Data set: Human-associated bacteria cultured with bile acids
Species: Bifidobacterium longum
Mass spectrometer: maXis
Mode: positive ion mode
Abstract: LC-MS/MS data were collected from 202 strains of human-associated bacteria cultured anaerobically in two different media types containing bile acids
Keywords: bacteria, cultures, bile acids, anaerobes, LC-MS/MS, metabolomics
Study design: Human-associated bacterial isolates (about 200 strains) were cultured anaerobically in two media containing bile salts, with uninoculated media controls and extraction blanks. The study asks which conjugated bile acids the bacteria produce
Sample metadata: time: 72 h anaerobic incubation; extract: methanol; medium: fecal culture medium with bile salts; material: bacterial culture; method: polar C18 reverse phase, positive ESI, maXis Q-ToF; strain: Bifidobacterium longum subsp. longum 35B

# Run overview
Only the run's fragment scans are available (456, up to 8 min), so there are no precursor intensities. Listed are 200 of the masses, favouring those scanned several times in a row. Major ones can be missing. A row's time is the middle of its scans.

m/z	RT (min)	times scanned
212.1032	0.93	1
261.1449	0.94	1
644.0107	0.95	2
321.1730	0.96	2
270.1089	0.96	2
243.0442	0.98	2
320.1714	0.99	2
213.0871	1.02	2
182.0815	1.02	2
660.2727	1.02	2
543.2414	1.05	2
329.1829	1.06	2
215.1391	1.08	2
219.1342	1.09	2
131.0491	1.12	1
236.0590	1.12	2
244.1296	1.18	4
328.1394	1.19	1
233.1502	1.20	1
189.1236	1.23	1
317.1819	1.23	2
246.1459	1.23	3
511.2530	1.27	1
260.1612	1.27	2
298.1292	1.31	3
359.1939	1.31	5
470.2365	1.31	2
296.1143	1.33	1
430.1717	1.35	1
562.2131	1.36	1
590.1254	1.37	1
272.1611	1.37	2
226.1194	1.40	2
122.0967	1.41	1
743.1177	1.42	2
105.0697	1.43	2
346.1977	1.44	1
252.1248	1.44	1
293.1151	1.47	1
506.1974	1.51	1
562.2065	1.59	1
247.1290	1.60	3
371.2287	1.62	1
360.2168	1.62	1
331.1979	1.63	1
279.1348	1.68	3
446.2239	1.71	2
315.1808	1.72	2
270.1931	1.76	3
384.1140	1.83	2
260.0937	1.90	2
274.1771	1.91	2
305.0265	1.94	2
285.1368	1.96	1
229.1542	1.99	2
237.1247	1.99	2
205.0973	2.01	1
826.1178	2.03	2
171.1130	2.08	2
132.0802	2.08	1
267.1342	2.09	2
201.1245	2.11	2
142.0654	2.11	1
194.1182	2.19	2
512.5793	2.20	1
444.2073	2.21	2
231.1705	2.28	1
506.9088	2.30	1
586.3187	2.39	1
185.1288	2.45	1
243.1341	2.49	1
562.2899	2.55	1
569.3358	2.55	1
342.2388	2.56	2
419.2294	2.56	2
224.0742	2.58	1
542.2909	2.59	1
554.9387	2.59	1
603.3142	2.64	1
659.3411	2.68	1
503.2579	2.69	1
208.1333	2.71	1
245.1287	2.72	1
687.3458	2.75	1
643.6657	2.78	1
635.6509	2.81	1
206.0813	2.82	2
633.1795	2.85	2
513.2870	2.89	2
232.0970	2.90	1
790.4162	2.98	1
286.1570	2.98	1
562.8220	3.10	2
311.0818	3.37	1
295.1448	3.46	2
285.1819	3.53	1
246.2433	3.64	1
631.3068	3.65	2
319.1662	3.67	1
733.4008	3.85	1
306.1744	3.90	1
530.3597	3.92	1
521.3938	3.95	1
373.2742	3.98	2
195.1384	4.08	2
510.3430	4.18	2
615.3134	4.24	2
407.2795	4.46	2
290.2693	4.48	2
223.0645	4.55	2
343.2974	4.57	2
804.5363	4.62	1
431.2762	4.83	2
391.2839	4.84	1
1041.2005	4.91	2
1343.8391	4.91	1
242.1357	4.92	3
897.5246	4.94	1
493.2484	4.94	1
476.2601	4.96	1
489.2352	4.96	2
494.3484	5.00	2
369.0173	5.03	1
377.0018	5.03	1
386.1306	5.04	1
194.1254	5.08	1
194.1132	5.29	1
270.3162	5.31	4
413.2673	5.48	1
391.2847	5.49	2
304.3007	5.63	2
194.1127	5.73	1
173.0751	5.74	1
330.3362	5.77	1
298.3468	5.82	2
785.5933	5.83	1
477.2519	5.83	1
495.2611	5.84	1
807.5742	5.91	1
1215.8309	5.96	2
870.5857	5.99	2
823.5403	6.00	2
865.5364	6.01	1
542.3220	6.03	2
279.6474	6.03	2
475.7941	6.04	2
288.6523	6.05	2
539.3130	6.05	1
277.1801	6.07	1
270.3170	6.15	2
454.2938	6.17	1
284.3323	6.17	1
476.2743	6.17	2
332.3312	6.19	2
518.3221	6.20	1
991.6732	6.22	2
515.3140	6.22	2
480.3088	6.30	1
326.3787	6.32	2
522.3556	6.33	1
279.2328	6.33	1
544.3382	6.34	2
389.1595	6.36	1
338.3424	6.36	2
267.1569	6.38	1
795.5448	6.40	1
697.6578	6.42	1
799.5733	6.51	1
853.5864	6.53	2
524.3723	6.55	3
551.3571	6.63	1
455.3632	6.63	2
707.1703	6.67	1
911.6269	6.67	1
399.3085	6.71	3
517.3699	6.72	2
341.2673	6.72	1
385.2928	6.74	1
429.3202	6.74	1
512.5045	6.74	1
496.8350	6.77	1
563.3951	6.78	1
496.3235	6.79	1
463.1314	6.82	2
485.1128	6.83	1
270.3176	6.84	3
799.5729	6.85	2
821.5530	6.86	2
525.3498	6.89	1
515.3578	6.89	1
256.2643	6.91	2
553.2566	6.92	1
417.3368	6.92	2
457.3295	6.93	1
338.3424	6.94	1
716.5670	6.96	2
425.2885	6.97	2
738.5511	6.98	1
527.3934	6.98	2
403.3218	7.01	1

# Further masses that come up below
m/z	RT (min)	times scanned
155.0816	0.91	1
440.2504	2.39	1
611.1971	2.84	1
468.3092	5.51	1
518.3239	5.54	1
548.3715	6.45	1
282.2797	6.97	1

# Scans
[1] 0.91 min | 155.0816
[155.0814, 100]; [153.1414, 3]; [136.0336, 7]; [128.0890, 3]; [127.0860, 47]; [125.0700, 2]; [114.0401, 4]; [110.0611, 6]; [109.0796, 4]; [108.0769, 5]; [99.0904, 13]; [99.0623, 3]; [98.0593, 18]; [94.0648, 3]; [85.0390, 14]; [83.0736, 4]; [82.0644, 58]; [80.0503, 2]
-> [M+H]+ of C7H10N2O2; probably Cyclo-prolylglycine, O=C1NCC(=O)N2CCCC12 or a near isomer.
Peaks: 82.0644 C5H8N+ (loss of C2H3NO2) | 85.0390 C3H5N2O+ (loss of C4H6O) | 94.0648 C6H8N+ (loss of CH3NO2) | 98.0593 C5H8NO+ (loss of C2H3NO) | 125.0700 C6H9N2O+ (loss of CH2O) | 127.0860 C6H11N2O+ (loss of CO) | 155.0814 precursor

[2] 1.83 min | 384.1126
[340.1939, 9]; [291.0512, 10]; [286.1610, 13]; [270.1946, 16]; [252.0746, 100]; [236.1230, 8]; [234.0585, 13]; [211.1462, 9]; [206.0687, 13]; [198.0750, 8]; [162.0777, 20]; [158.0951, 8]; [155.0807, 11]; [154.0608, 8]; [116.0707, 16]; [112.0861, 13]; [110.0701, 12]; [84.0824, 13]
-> Likely S-N6-succinyladenosine, O=C(O)CC(Nc1ncnc2c1ncn2C1OC(CO)C(O)C1O)C(=O)O (C14H17N5O8, [M+H]+). A better scan would help confirm this.
Structure candidates for C14H17N5O8 [M+H]+, most likely first: S-N6-succinyladenosine, O=C(O)CC(Nc1ncnc2c1ncn2C1OC(CO)C(O)C1O)C(=O)O, p=0.83 | not listed, p=0.17
Peaks: 112.0861 C5H10N3+ | 116.0707 C5H10NO2+ | 154.0608 C6H8N3O2+ | 155.0807 C7H11N2O2+ | 162.0777 C7H8N5+ | 206.0687 C10H10N2O3+• | 234.0585 C6H10N4O6+• | 252.0746 C11H12N2O5+•

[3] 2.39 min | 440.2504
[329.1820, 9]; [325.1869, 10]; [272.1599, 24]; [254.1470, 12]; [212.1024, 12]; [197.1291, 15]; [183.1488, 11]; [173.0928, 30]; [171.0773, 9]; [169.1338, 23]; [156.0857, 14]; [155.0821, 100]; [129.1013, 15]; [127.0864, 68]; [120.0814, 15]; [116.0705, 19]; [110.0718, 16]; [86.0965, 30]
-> Tentatively CC(C)CC(NC(=O)C1CCCN1C(=O)CN)C(=O)NCC(=O)N1CCCC1C(=O)O or a related isomer (C20H33N5O6, [M+H]+).
Structure candidates for C20H33N5O6 [M+H]+, most likely first: CC(C)CC(NC(=O)C1CCCN1C(=O)CN)C(=O)NCC(=O)N1CCCC1C(=O)O, p=0.39 | CCC(C)C(NC(=O)C1CCCN1C(=O)CN)C(=O)NCC(=O)N1CCCC1C(=O)O, p=0.15 | not listed, p=0.46
Peaks: 86.0965 C5H12N+ | 110.0718 C5H8N3+ | 116.0705 C5H10NO2+ | 120.0814 C8H10N+ | 127.0864 C6H11N2O+ | 129.1013 C6H13N2O+ | 155.0821 C7H11N2O2+ | 169.1338 C9H17N2O+ | 171.0773 C7H11N2O3+ | 173.0928 C7H13N2O3+ | 183.1488 C10H19N2O+ | 197.1291 C10H17N2O2+ | 212.1024 C9H14N3O3+ | 272.1599 C12H22N3O4+ | 325.1869 C15H25N4O4+ | 329.1820 C14H25N4O5+

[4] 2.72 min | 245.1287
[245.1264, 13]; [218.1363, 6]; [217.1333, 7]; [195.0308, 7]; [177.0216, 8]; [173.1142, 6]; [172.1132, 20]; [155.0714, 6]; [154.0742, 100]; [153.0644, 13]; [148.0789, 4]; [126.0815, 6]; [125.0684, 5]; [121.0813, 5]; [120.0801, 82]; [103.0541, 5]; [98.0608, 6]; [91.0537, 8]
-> [M+H]+ of C14H16N2O2; probably cyclo(L-Phe-D-Pro), O=C1NC(Cc2ccccc2)C(=O)N2CCCC12 or a near isomer. Likely class: Carboxylic acids and derivatives.
Peaks: 91.0537 C7H7+ | 98.0608 C5H8NO+ | 103.0541 C8H7+ | 120.0801 C8H10N+ | 154.0742 C7H10N2O2+• | 217.1333 C13H17N2O+ (loss of CO) | 245.1264 precursor

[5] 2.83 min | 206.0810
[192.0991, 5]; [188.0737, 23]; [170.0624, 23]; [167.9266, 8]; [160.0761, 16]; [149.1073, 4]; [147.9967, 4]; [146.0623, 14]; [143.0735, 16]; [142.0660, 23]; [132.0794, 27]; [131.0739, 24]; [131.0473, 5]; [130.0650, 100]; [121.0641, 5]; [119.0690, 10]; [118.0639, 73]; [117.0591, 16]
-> Neutral formula C11H11NO3 ([M+H]+); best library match Indolelactic acid, SMILES O=C(O)C(O)Cc1c[nH]c2ccccc12.
Peaks: 130.0650 C9H8N+ indolylmethyl (quinolinium) | 131.0739 C9H9N+• | 142.0660 C10H8N+ (loss of CH2O2 + H2O) | 143.0735 C10H9N+• | 160.0761 C10H10NO+ (loss of CH2O2)

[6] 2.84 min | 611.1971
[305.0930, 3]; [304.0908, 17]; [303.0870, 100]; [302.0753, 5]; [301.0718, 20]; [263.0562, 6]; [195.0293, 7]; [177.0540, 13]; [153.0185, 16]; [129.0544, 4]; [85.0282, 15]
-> Tentatively Hesperidin, COc1ccc(C2CC(=O)c3c(O)cc(OC4OC(COC5OC(C)C(O)C(O)C5O)C(O)C(O)C4O)cc3O2)cc1O or a related isomer (C28H34O15, [M+H]+).
Peaks: 85.0282 C4H5O2+ | 129.0544 C6H9O3+ | 153.0185 C7H5O4+ | 177.0540 C10H9O3+ | 195.0293 C9H7O5+ | 263.0562 C13H11O6+ | 301.0718 C16H13O6+ | 303.0870 C16H15O6+

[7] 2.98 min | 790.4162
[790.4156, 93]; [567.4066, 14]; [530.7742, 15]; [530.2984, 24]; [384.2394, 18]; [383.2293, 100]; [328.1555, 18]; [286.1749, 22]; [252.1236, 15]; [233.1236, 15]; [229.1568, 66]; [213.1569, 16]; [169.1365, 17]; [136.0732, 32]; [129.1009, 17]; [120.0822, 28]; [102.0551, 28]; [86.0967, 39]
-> Tentatively CCC(C)C(NC(=O)C1CCCN1C(=O)CNC(=O)C1CCCN1C(=O)C(Cc1ccccc1)NC(=O)C1CCCN1C(=O)C(N)Cc1ccc(O)cc1)C(=O)O or a related isomer (C41H55N7O9, [M+H]+).
Peaks: 86.0967 C5H12N+ | 102.0551 C4H8NO2+ | 229.1568 C14H19N3+• | 233.1236 C8H17N4O4+ | 790.4156 precursor

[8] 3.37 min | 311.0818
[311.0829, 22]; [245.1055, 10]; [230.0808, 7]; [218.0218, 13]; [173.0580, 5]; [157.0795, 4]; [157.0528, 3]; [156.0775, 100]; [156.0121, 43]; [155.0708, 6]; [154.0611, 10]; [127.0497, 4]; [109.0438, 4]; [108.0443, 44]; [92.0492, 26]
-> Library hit: Sulfadimethoxine; C12H14N4O4S; [M+H]+; c1(S(=O)(=O)Nc2cc(OC)nc(OC)n2)ccc(N)cc1. The isomer Sulfadoxine (COc1ncnc(NS(=O)(=O)c2ccc(N)cc2)c1OC) fits about as well.
Peaks: 92.0492 C6H6N+ | 108.0443 C6H6NO+ | 127.0497 C5H7N2O2+ | 154.0611 C6H8N3O2+ | 155.0708 C8H11O3+ | 156.0121 C6H6NO2S+ | 156.0775 C6H10N3O2+ | 218.0218 C6H8N3O4S+ (loss of C6H7N) | 311.0829 precursor

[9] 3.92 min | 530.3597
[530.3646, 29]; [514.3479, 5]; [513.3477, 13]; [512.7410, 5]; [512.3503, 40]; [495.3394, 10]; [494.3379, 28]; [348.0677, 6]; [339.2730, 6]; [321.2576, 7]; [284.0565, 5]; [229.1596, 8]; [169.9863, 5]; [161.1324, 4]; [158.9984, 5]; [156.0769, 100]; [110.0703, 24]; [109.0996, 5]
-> Tentative: His-DCA (C30H47N3O5, [M+H]+), CC(CCC(=O)NC(Cc1c[nH]cn1)C(=O)O)C1CCC2C3CCC4CC(O)CCC4(C)C3CC(O)C12C, or a close isomer. Ambiguous: His-HDCA (CC(CCC(=O)NC(Cc1c[nH]cn1)C(=O)O)C1CCC2C3CC(O)C4CC(O)CCC4(C)C3CCC12C) fits too.
Peaks: 110.0703 C5H8N3+ | 156.0769 C6H10N3O2+ | 161.1324 C12H17+ | 229.1596 C16H21O+ | 321.2576 C24H33+ | 494.3379 C30H44N3O3+ (loss of 2 H2O) | 512.3503 C30H46N3O4+ (loss of H2O) | 530.3646 precursor

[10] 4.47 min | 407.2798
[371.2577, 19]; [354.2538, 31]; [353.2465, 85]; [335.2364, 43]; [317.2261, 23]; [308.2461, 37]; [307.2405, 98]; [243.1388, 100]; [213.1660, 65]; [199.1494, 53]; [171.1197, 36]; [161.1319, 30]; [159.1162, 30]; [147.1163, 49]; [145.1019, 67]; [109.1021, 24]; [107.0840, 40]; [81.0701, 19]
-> [M+H]+ of C24H38O5. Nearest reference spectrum 3-alpha-7-beta-12-keto, CC(CCC(=O)O)C1CCC2C3C(O)CC4CC(O)CCC4(C)C3CC(=O)C12C; the fit is partial, so an isomer is as likely.
Peaks: 109.1021 C8H13+ | 145.1019 C11H13+ | 147.1163 C11H15+ | 159.1162 C12H15+ | 161.1319 C12H17+ | 307.2405 C23H31+ | 317.2261 C24H29+ | 335.2364 C24H31O+ | 353.2465 C24H33O2+ (loss of 3 H2O) | 354.2538 C24H34O2+• | 371.2577 C24H35O3+ (loss of 2 H2O)

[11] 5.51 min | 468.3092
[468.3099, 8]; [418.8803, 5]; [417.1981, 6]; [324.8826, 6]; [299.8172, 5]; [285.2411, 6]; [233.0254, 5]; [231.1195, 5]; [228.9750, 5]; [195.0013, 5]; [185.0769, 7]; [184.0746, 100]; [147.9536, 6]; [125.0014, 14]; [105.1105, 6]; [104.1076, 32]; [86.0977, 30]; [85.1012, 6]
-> lysophosphatidylcholine; LPC 14:0; C22H46NO7P; [M+H]+.
Peaks: 85.1012 C6H13+ | 104.1076 C5H14NO+ | 285.2411 C17H33O3+ | 468.3099 precursor

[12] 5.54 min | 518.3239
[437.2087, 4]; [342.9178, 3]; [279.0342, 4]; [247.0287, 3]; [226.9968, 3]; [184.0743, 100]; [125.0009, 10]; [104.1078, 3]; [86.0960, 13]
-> LPC 18:3, C26H48NO7P, [M+H]+; lysophosphatidylcholine by its class-specific fragments.
Peaks: 86.0960 C5H12N+ | 184.0743 C5H15NO4P+

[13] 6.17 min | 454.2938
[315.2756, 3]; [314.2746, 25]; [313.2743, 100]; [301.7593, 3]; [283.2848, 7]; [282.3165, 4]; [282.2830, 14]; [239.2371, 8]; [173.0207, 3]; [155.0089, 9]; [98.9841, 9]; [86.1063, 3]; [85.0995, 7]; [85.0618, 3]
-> lysophosphatidylethanolamine; LPE 16:0; C21H44NO7P; [M+H]+.
Peaks: 98.9841 H4O4P+ | 239.2371 C16H31O+ | 313.2743 C19H37O3+

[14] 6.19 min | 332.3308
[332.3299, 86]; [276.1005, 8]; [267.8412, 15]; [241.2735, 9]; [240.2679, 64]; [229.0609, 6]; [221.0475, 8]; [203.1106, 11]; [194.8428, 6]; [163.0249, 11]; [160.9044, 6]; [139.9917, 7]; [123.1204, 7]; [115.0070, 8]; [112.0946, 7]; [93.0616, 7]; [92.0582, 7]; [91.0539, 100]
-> Tentatively Benzyl-dimethyl-tetradecylammonium, CCCCCCCCCCCCCC[N+](C)(C)Cc1ccccc1 or a related isomer (C23H42N, [M]+).
Peaks: 91.0539 C7H7+ | 240.2679 C16H34N+ (loss of C7H8) | 332.3299 precursor

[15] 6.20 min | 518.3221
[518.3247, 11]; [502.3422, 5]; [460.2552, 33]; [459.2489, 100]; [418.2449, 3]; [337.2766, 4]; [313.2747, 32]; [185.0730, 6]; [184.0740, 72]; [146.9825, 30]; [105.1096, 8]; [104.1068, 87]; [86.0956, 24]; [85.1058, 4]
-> Level 3: C24H50NO7P | [M+Na]+ | LPC 16:0 or isomer.
Peaks: 86.0956 C5H12N+ | 104.1068 C5H14NO+ | 146.9825 C2H5NaO4P+ | 313.2747 C19H37O3+ | 459.2489 C21H41NaO7P+ (loss of C3H9N) | 518.3247 precursor

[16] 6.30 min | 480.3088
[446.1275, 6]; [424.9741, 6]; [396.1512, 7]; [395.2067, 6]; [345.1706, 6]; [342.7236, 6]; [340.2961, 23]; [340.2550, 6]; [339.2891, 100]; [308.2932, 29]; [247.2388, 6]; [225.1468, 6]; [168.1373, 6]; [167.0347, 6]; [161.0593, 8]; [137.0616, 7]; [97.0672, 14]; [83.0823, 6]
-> Fragments are those of a lysophosphatidylethanolamine. Mass fits LPE 18:1, C23H46NO7P, as [M+H]+. The chain is known only by its carbons and double bonds.
Peaks: 161.0593 C10H9O2+ | 167.0347 C8H7O4+ | 168.1373 C10H18NO+ | 308.2932 C20H38NO+ | 339.2891 C21H39O3+

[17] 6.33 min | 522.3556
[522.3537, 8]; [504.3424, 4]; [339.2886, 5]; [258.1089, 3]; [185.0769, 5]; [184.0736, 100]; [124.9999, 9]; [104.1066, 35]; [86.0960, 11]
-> LPC 18:1, C26H52NO7P, [M+H]+; lysophosphatidylcholine by its class-specific fragments.
Peaks: 86.0960 C5H12N+ | 104.1066 C5H14NO+ | 124.9999 C2H6O4P+ | 184.0736 C5H15NO4P+ | 339.2886 C21H39O3+ | 522.3537 precursor

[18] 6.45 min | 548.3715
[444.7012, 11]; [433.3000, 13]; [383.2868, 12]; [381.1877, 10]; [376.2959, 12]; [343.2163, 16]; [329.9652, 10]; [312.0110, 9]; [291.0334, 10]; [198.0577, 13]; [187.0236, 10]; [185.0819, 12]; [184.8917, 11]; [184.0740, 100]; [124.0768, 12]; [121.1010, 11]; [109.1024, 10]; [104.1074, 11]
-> [M+H]+ of LPC 20:2, C28H54NO7P (rule-based lipid annotation). Double-bond position and branching are not determined.
Peaks: 104.1074 C5H14NO+ | 121.1010 C9H13+ | 184.0740 C5H15NO4P+ | 185.0819 C9H13O4+ | 376.2959 C20H43NO3P+

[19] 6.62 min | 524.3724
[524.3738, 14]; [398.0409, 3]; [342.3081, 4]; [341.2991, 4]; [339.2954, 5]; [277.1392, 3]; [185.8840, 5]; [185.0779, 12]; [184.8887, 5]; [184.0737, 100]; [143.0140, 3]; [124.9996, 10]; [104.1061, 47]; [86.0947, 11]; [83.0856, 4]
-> [M+H]+ of LPC 18:0, C26H54NO7P (rule-based lipid annotation).
Peaks: 83.0856 C6H11+ | 104.1061 C5H14NO+ | 124.9996 C2H6O4P+ | 184.0737 C5H15NO4P+ | 524.3738 precursor

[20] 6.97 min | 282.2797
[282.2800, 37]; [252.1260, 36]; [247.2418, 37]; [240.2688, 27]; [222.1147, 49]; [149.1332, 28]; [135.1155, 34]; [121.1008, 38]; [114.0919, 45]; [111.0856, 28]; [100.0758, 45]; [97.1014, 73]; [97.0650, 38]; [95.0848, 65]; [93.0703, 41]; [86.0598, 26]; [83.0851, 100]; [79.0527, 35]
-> A weak lead: FA 18:1 amide, C18H35NO, [M+H]+.
Peaks: 83.0851 C6H11+ | 86.0598 C4H8NO+ | 93.0703 C7H9+ | 95.0848 C7H11+ | 97.0650 C6H9O+ | 97.1014 C7H13+ | 100.0758 C5H10NO+ | 114.0919 C6H12NO+ | 121.1008 C9H13+ | 149.1332 C11H17+ | 240.2688 C16H34N+ (loss of C2H2O) | 247.2418 C18H31+ (loss of H2O + NH3) | 282.2800 precursor

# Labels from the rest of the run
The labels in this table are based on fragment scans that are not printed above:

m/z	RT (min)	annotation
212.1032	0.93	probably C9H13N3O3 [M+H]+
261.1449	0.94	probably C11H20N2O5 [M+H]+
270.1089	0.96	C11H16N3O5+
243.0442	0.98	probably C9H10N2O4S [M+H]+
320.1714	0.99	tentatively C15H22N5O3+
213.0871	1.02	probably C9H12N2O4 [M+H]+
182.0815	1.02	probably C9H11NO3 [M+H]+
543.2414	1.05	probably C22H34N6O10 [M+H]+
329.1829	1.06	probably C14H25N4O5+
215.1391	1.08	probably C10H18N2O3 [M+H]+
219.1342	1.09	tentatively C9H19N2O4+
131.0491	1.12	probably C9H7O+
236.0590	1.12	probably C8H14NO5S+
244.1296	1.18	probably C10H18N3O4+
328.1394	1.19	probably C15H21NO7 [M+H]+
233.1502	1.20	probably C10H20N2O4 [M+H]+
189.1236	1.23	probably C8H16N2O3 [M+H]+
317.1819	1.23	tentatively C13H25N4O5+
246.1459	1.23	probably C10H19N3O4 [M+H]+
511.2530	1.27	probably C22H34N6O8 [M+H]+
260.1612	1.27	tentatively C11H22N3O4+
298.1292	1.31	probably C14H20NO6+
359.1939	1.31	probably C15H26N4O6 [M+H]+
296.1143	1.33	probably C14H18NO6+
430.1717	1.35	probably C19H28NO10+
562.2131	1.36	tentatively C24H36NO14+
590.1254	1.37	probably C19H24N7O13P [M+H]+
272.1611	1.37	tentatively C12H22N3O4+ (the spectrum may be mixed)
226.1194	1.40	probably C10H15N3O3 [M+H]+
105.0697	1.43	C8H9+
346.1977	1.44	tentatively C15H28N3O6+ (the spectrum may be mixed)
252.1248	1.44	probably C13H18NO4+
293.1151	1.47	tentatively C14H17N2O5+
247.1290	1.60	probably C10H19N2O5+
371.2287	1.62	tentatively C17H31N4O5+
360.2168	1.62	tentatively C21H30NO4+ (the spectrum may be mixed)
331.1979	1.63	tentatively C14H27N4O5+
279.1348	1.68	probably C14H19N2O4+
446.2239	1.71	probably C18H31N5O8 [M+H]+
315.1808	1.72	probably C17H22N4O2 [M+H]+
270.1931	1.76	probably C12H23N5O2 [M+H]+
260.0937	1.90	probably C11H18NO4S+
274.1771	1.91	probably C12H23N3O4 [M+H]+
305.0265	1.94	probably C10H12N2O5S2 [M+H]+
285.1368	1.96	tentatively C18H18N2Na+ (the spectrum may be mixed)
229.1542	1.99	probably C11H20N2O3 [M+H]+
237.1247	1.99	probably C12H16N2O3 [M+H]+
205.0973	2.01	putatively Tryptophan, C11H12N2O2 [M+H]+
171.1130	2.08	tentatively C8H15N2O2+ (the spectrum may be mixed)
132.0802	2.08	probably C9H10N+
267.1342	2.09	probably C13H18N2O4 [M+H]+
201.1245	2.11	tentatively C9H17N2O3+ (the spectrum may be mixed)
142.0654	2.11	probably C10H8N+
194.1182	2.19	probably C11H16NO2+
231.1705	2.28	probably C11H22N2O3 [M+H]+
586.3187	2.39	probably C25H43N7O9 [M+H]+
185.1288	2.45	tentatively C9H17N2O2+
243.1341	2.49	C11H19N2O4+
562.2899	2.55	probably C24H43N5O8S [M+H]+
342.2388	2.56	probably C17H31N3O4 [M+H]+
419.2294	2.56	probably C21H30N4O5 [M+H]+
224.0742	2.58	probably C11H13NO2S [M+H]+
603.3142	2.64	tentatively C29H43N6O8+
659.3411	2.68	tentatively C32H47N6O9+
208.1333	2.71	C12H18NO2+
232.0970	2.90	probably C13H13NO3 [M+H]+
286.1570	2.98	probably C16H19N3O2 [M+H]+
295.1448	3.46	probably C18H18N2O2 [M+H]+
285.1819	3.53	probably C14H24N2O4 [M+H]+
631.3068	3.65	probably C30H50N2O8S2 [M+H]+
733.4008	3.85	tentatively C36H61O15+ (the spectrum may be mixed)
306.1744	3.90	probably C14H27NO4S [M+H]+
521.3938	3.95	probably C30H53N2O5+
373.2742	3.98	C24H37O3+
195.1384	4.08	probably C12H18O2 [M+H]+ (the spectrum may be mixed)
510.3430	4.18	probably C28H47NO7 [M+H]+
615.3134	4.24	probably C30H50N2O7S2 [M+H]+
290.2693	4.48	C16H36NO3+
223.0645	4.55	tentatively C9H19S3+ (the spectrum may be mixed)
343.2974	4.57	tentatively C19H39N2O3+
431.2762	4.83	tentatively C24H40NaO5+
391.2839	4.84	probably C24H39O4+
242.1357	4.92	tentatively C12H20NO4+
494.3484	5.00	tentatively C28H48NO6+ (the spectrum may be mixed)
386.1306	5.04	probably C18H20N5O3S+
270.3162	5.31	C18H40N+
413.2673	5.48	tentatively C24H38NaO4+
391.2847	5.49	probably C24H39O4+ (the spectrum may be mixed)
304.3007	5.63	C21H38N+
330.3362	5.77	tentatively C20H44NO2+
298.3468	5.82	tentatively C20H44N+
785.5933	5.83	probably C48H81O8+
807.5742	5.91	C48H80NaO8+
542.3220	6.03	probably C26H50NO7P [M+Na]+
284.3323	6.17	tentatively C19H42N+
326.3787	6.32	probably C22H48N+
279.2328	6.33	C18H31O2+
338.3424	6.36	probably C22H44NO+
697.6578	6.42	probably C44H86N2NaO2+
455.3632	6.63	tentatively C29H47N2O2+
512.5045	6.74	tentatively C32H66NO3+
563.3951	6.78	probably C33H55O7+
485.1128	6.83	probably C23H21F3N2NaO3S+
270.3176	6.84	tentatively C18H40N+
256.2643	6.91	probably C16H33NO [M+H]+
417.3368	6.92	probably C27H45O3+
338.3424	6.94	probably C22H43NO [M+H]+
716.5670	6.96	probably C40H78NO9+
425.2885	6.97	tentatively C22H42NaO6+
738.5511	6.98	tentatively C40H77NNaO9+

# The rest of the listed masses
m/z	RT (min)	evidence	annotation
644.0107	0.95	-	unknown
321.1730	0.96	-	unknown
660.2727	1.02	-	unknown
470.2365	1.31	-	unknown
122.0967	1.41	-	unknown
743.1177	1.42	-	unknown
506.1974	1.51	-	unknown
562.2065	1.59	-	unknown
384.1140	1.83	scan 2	likely S-N6-succinyladenosine, C14H17N5O8 [M+H]+
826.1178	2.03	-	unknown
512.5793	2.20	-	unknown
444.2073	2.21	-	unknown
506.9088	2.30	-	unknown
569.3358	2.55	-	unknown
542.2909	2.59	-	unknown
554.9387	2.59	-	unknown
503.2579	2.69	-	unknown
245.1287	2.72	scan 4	likely cyclo(L-Phe-D-Pro) or an isomer, C14H16N2O2 [M+H]+
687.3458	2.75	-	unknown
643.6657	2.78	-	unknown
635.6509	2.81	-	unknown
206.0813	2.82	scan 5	putatively Indolelactic acid, C11H11NO3 [M+H]+
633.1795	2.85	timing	probably [M+Na]+ of the molecule that gives 611.1971 (tentatively Hesperidin or an isomer)
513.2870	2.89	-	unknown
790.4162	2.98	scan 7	tentatively CCC(C)C(NC(=O)C1CCCN1C(=O)CNC(=O)C1CCCN1C(=O)C(Cc1ccccc1)NC(=O)C1CCCN1C(=O)C(N)Cc1ccc(O)cc1)C(=O)O or an isomer, C41H55N7O9 [M+H]+
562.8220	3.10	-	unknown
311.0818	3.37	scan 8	putatively Sulfadimethoxine or an isomer, C12H14N4O4S [M+H]+, often an added standard
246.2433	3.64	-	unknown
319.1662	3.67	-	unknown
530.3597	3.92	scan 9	tentatively His-DCA or an isomer, C30H47N3O5 [M+H]+
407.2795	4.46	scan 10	tentatively 3-alpha-7-beta-12-keto or an isomer, C24H38O5 [M+H]+
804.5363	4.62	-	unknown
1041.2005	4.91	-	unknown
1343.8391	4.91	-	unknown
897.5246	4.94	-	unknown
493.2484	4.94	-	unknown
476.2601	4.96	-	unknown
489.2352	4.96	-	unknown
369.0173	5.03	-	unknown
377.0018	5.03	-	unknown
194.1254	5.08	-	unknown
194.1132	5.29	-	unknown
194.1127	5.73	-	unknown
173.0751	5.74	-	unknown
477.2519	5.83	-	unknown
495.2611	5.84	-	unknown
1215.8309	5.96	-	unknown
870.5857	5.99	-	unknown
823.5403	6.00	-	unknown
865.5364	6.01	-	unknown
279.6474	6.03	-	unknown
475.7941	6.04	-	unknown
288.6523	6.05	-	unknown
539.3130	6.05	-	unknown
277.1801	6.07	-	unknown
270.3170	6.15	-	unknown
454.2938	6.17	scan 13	LPE 16:0, C21H44NO7P [M+H]+
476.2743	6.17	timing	probably [M+Na]+ of the molecule that gives 454.2938 (LPE 16:0)
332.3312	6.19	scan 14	tentatively Benzyl-dimethyl-tetradecylammonium or an isomer, C23H42N [M]+, usually a lab contaminant
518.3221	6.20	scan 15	tentatively LPC 16:0 or an isomer, C24H50NO7P [M+Na]+
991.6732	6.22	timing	probably [2M+H]+ of the molecule that gives 518.3221 (tentatively LPC 16:0 or an isomer)
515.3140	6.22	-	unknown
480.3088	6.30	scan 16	LPE 18:1, C23H46NO7P [M+H]+
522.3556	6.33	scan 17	LPC 18:1, C26H52NO7P [M+H]+
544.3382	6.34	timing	probably [M+Na]+ of the molecule that gives 522.3556 (LPC 18:1)
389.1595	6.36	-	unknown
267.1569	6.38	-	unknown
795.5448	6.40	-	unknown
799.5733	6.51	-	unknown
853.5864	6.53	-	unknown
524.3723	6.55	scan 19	LPC 18:0, C26H54NO7P [M+H]+
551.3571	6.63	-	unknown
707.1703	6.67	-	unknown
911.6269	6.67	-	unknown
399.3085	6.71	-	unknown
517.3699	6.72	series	likely a PEG-type polymer or detergent, one of a series with steps of C2H4O
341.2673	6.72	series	likely a PEG-type polymer or detergent, one of a series with steps of C2H4O
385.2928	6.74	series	likely a PEG-type polymer or detergent, one of a series with steps of C2H4O
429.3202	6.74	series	likely a PEG-type polymer or detergent, one of a series with steps of C2H4O
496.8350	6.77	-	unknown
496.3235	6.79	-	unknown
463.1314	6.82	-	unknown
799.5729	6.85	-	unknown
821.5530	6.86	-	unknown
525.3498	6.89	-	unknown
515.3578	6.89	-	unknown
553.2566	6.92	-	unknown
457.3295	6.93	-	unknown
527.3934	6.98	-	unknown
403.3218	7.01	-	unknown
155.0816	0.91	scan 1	likely Cyclo-prolylglycine or an isomer, C7H10N2O2 [M+H]+
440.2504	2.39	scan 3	tentatively CC(C)CC(NC(=O)C1CCCN1C(=O)CN)C(=O)NCC(=O)N1CCCC1C(=O)O or an isomer, C20H33N5O6 [M+H]+
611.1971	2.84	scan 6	tentatively Hesperidin or an isomer, C28H34O15 [M+H]+
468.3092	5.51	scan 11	LPC 14:0, C22H46NO7P [M+H]+
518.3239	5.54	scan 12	LPC 18:3, C26H48NO7P [M+H]+
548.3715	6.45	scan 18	LPC 20:2, C28H54NO7P [M+H]+
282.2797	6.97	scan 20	tentatively FA 18:1 amide, C18H35NO [M+H]+, usually a lab contaminant

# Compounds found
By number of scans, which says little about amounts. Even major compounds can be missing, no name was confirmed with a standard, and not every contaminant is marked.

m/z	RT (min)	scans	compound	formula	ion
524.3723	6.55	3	LPC 18:0	C26H54NO7P	[M+H]+
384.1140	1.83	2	likely S-N6-succinyladenosine	C14H17N5O8	[M+H]+
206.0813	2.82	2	putatively Indolelactic acid	C11H11NO3	[M+H]+
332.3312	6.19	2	tentatively Benzyl-dimethyl-tetradecylammonium or an isomer, usually a lab contaminant	C23H42N	[M]+
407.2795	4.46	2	tentatively 3-alpha-7-beta-12-keto or an isomer	C24H38O5	[M+H]+
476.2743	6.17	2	LPE 16:0	C21H44NO7P	probably [M+Na]+
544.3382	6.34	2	LPC 18:1	C26H52NO7P	probably [M+Na]+
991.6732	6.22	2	tentatively LPC 16:0 or an isomer	C24H50NO7P	probably [2M+H]+
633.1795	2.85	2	tentatively Hesperidin or an isomer	C28H34O15	probably [M+Na]+
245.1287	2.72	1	likely cyclo(L-Phe-D-Pro) or an isomer	C14H16N2O2	[M+H]+
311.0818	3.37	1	putatively Sulfadimethoxine or an isomer, often an added standard	C12H14N4O4S	[M+H]+
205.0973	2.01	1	putatively Tryptophan	C11H12N2O2	[M+H]+
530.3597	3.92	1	tentatively His-DCA or an isomer	C30H47N3O5	[M+H]+
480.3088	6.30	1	LPE 18:1	C23H46NO7P	[M+H]+
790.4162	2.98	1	tentatively CCC(C)C(NC(=O)C1CCCN1C(=O)CNC(=O)C1CCCN1C(=O)C(Cc1ccccc1)NC(=O)C1CCCN1C(=O)C(N)Cc1ccc(O)cc1)C(=O)O or an isomer	C41H55N7O9	[M+H]+
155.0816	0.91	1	likely Cyclo-prolylglycine or an isomer	C7H10N2O2	[M+H]+
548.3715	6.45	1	LPC 20:2	C28H54NO7P	[M+H]+
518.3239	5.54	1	LPC 18:3	C26H48NO7P	[M+H]+
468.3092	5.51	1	LPC 14:0	C22H46NO7P	[M+H]+
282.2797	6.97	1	tentatively FA 18:1 amide, usually a lab contaminant	C18H35NO	[M+H]+
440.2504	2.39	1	tentatively CC(C)CC(NC(=O)C1CCCN1C(=O)CN)C(=O)NCC(=O)N1CCCC1C(=O)O or an isomer	C20H33N5O6	[M+H]+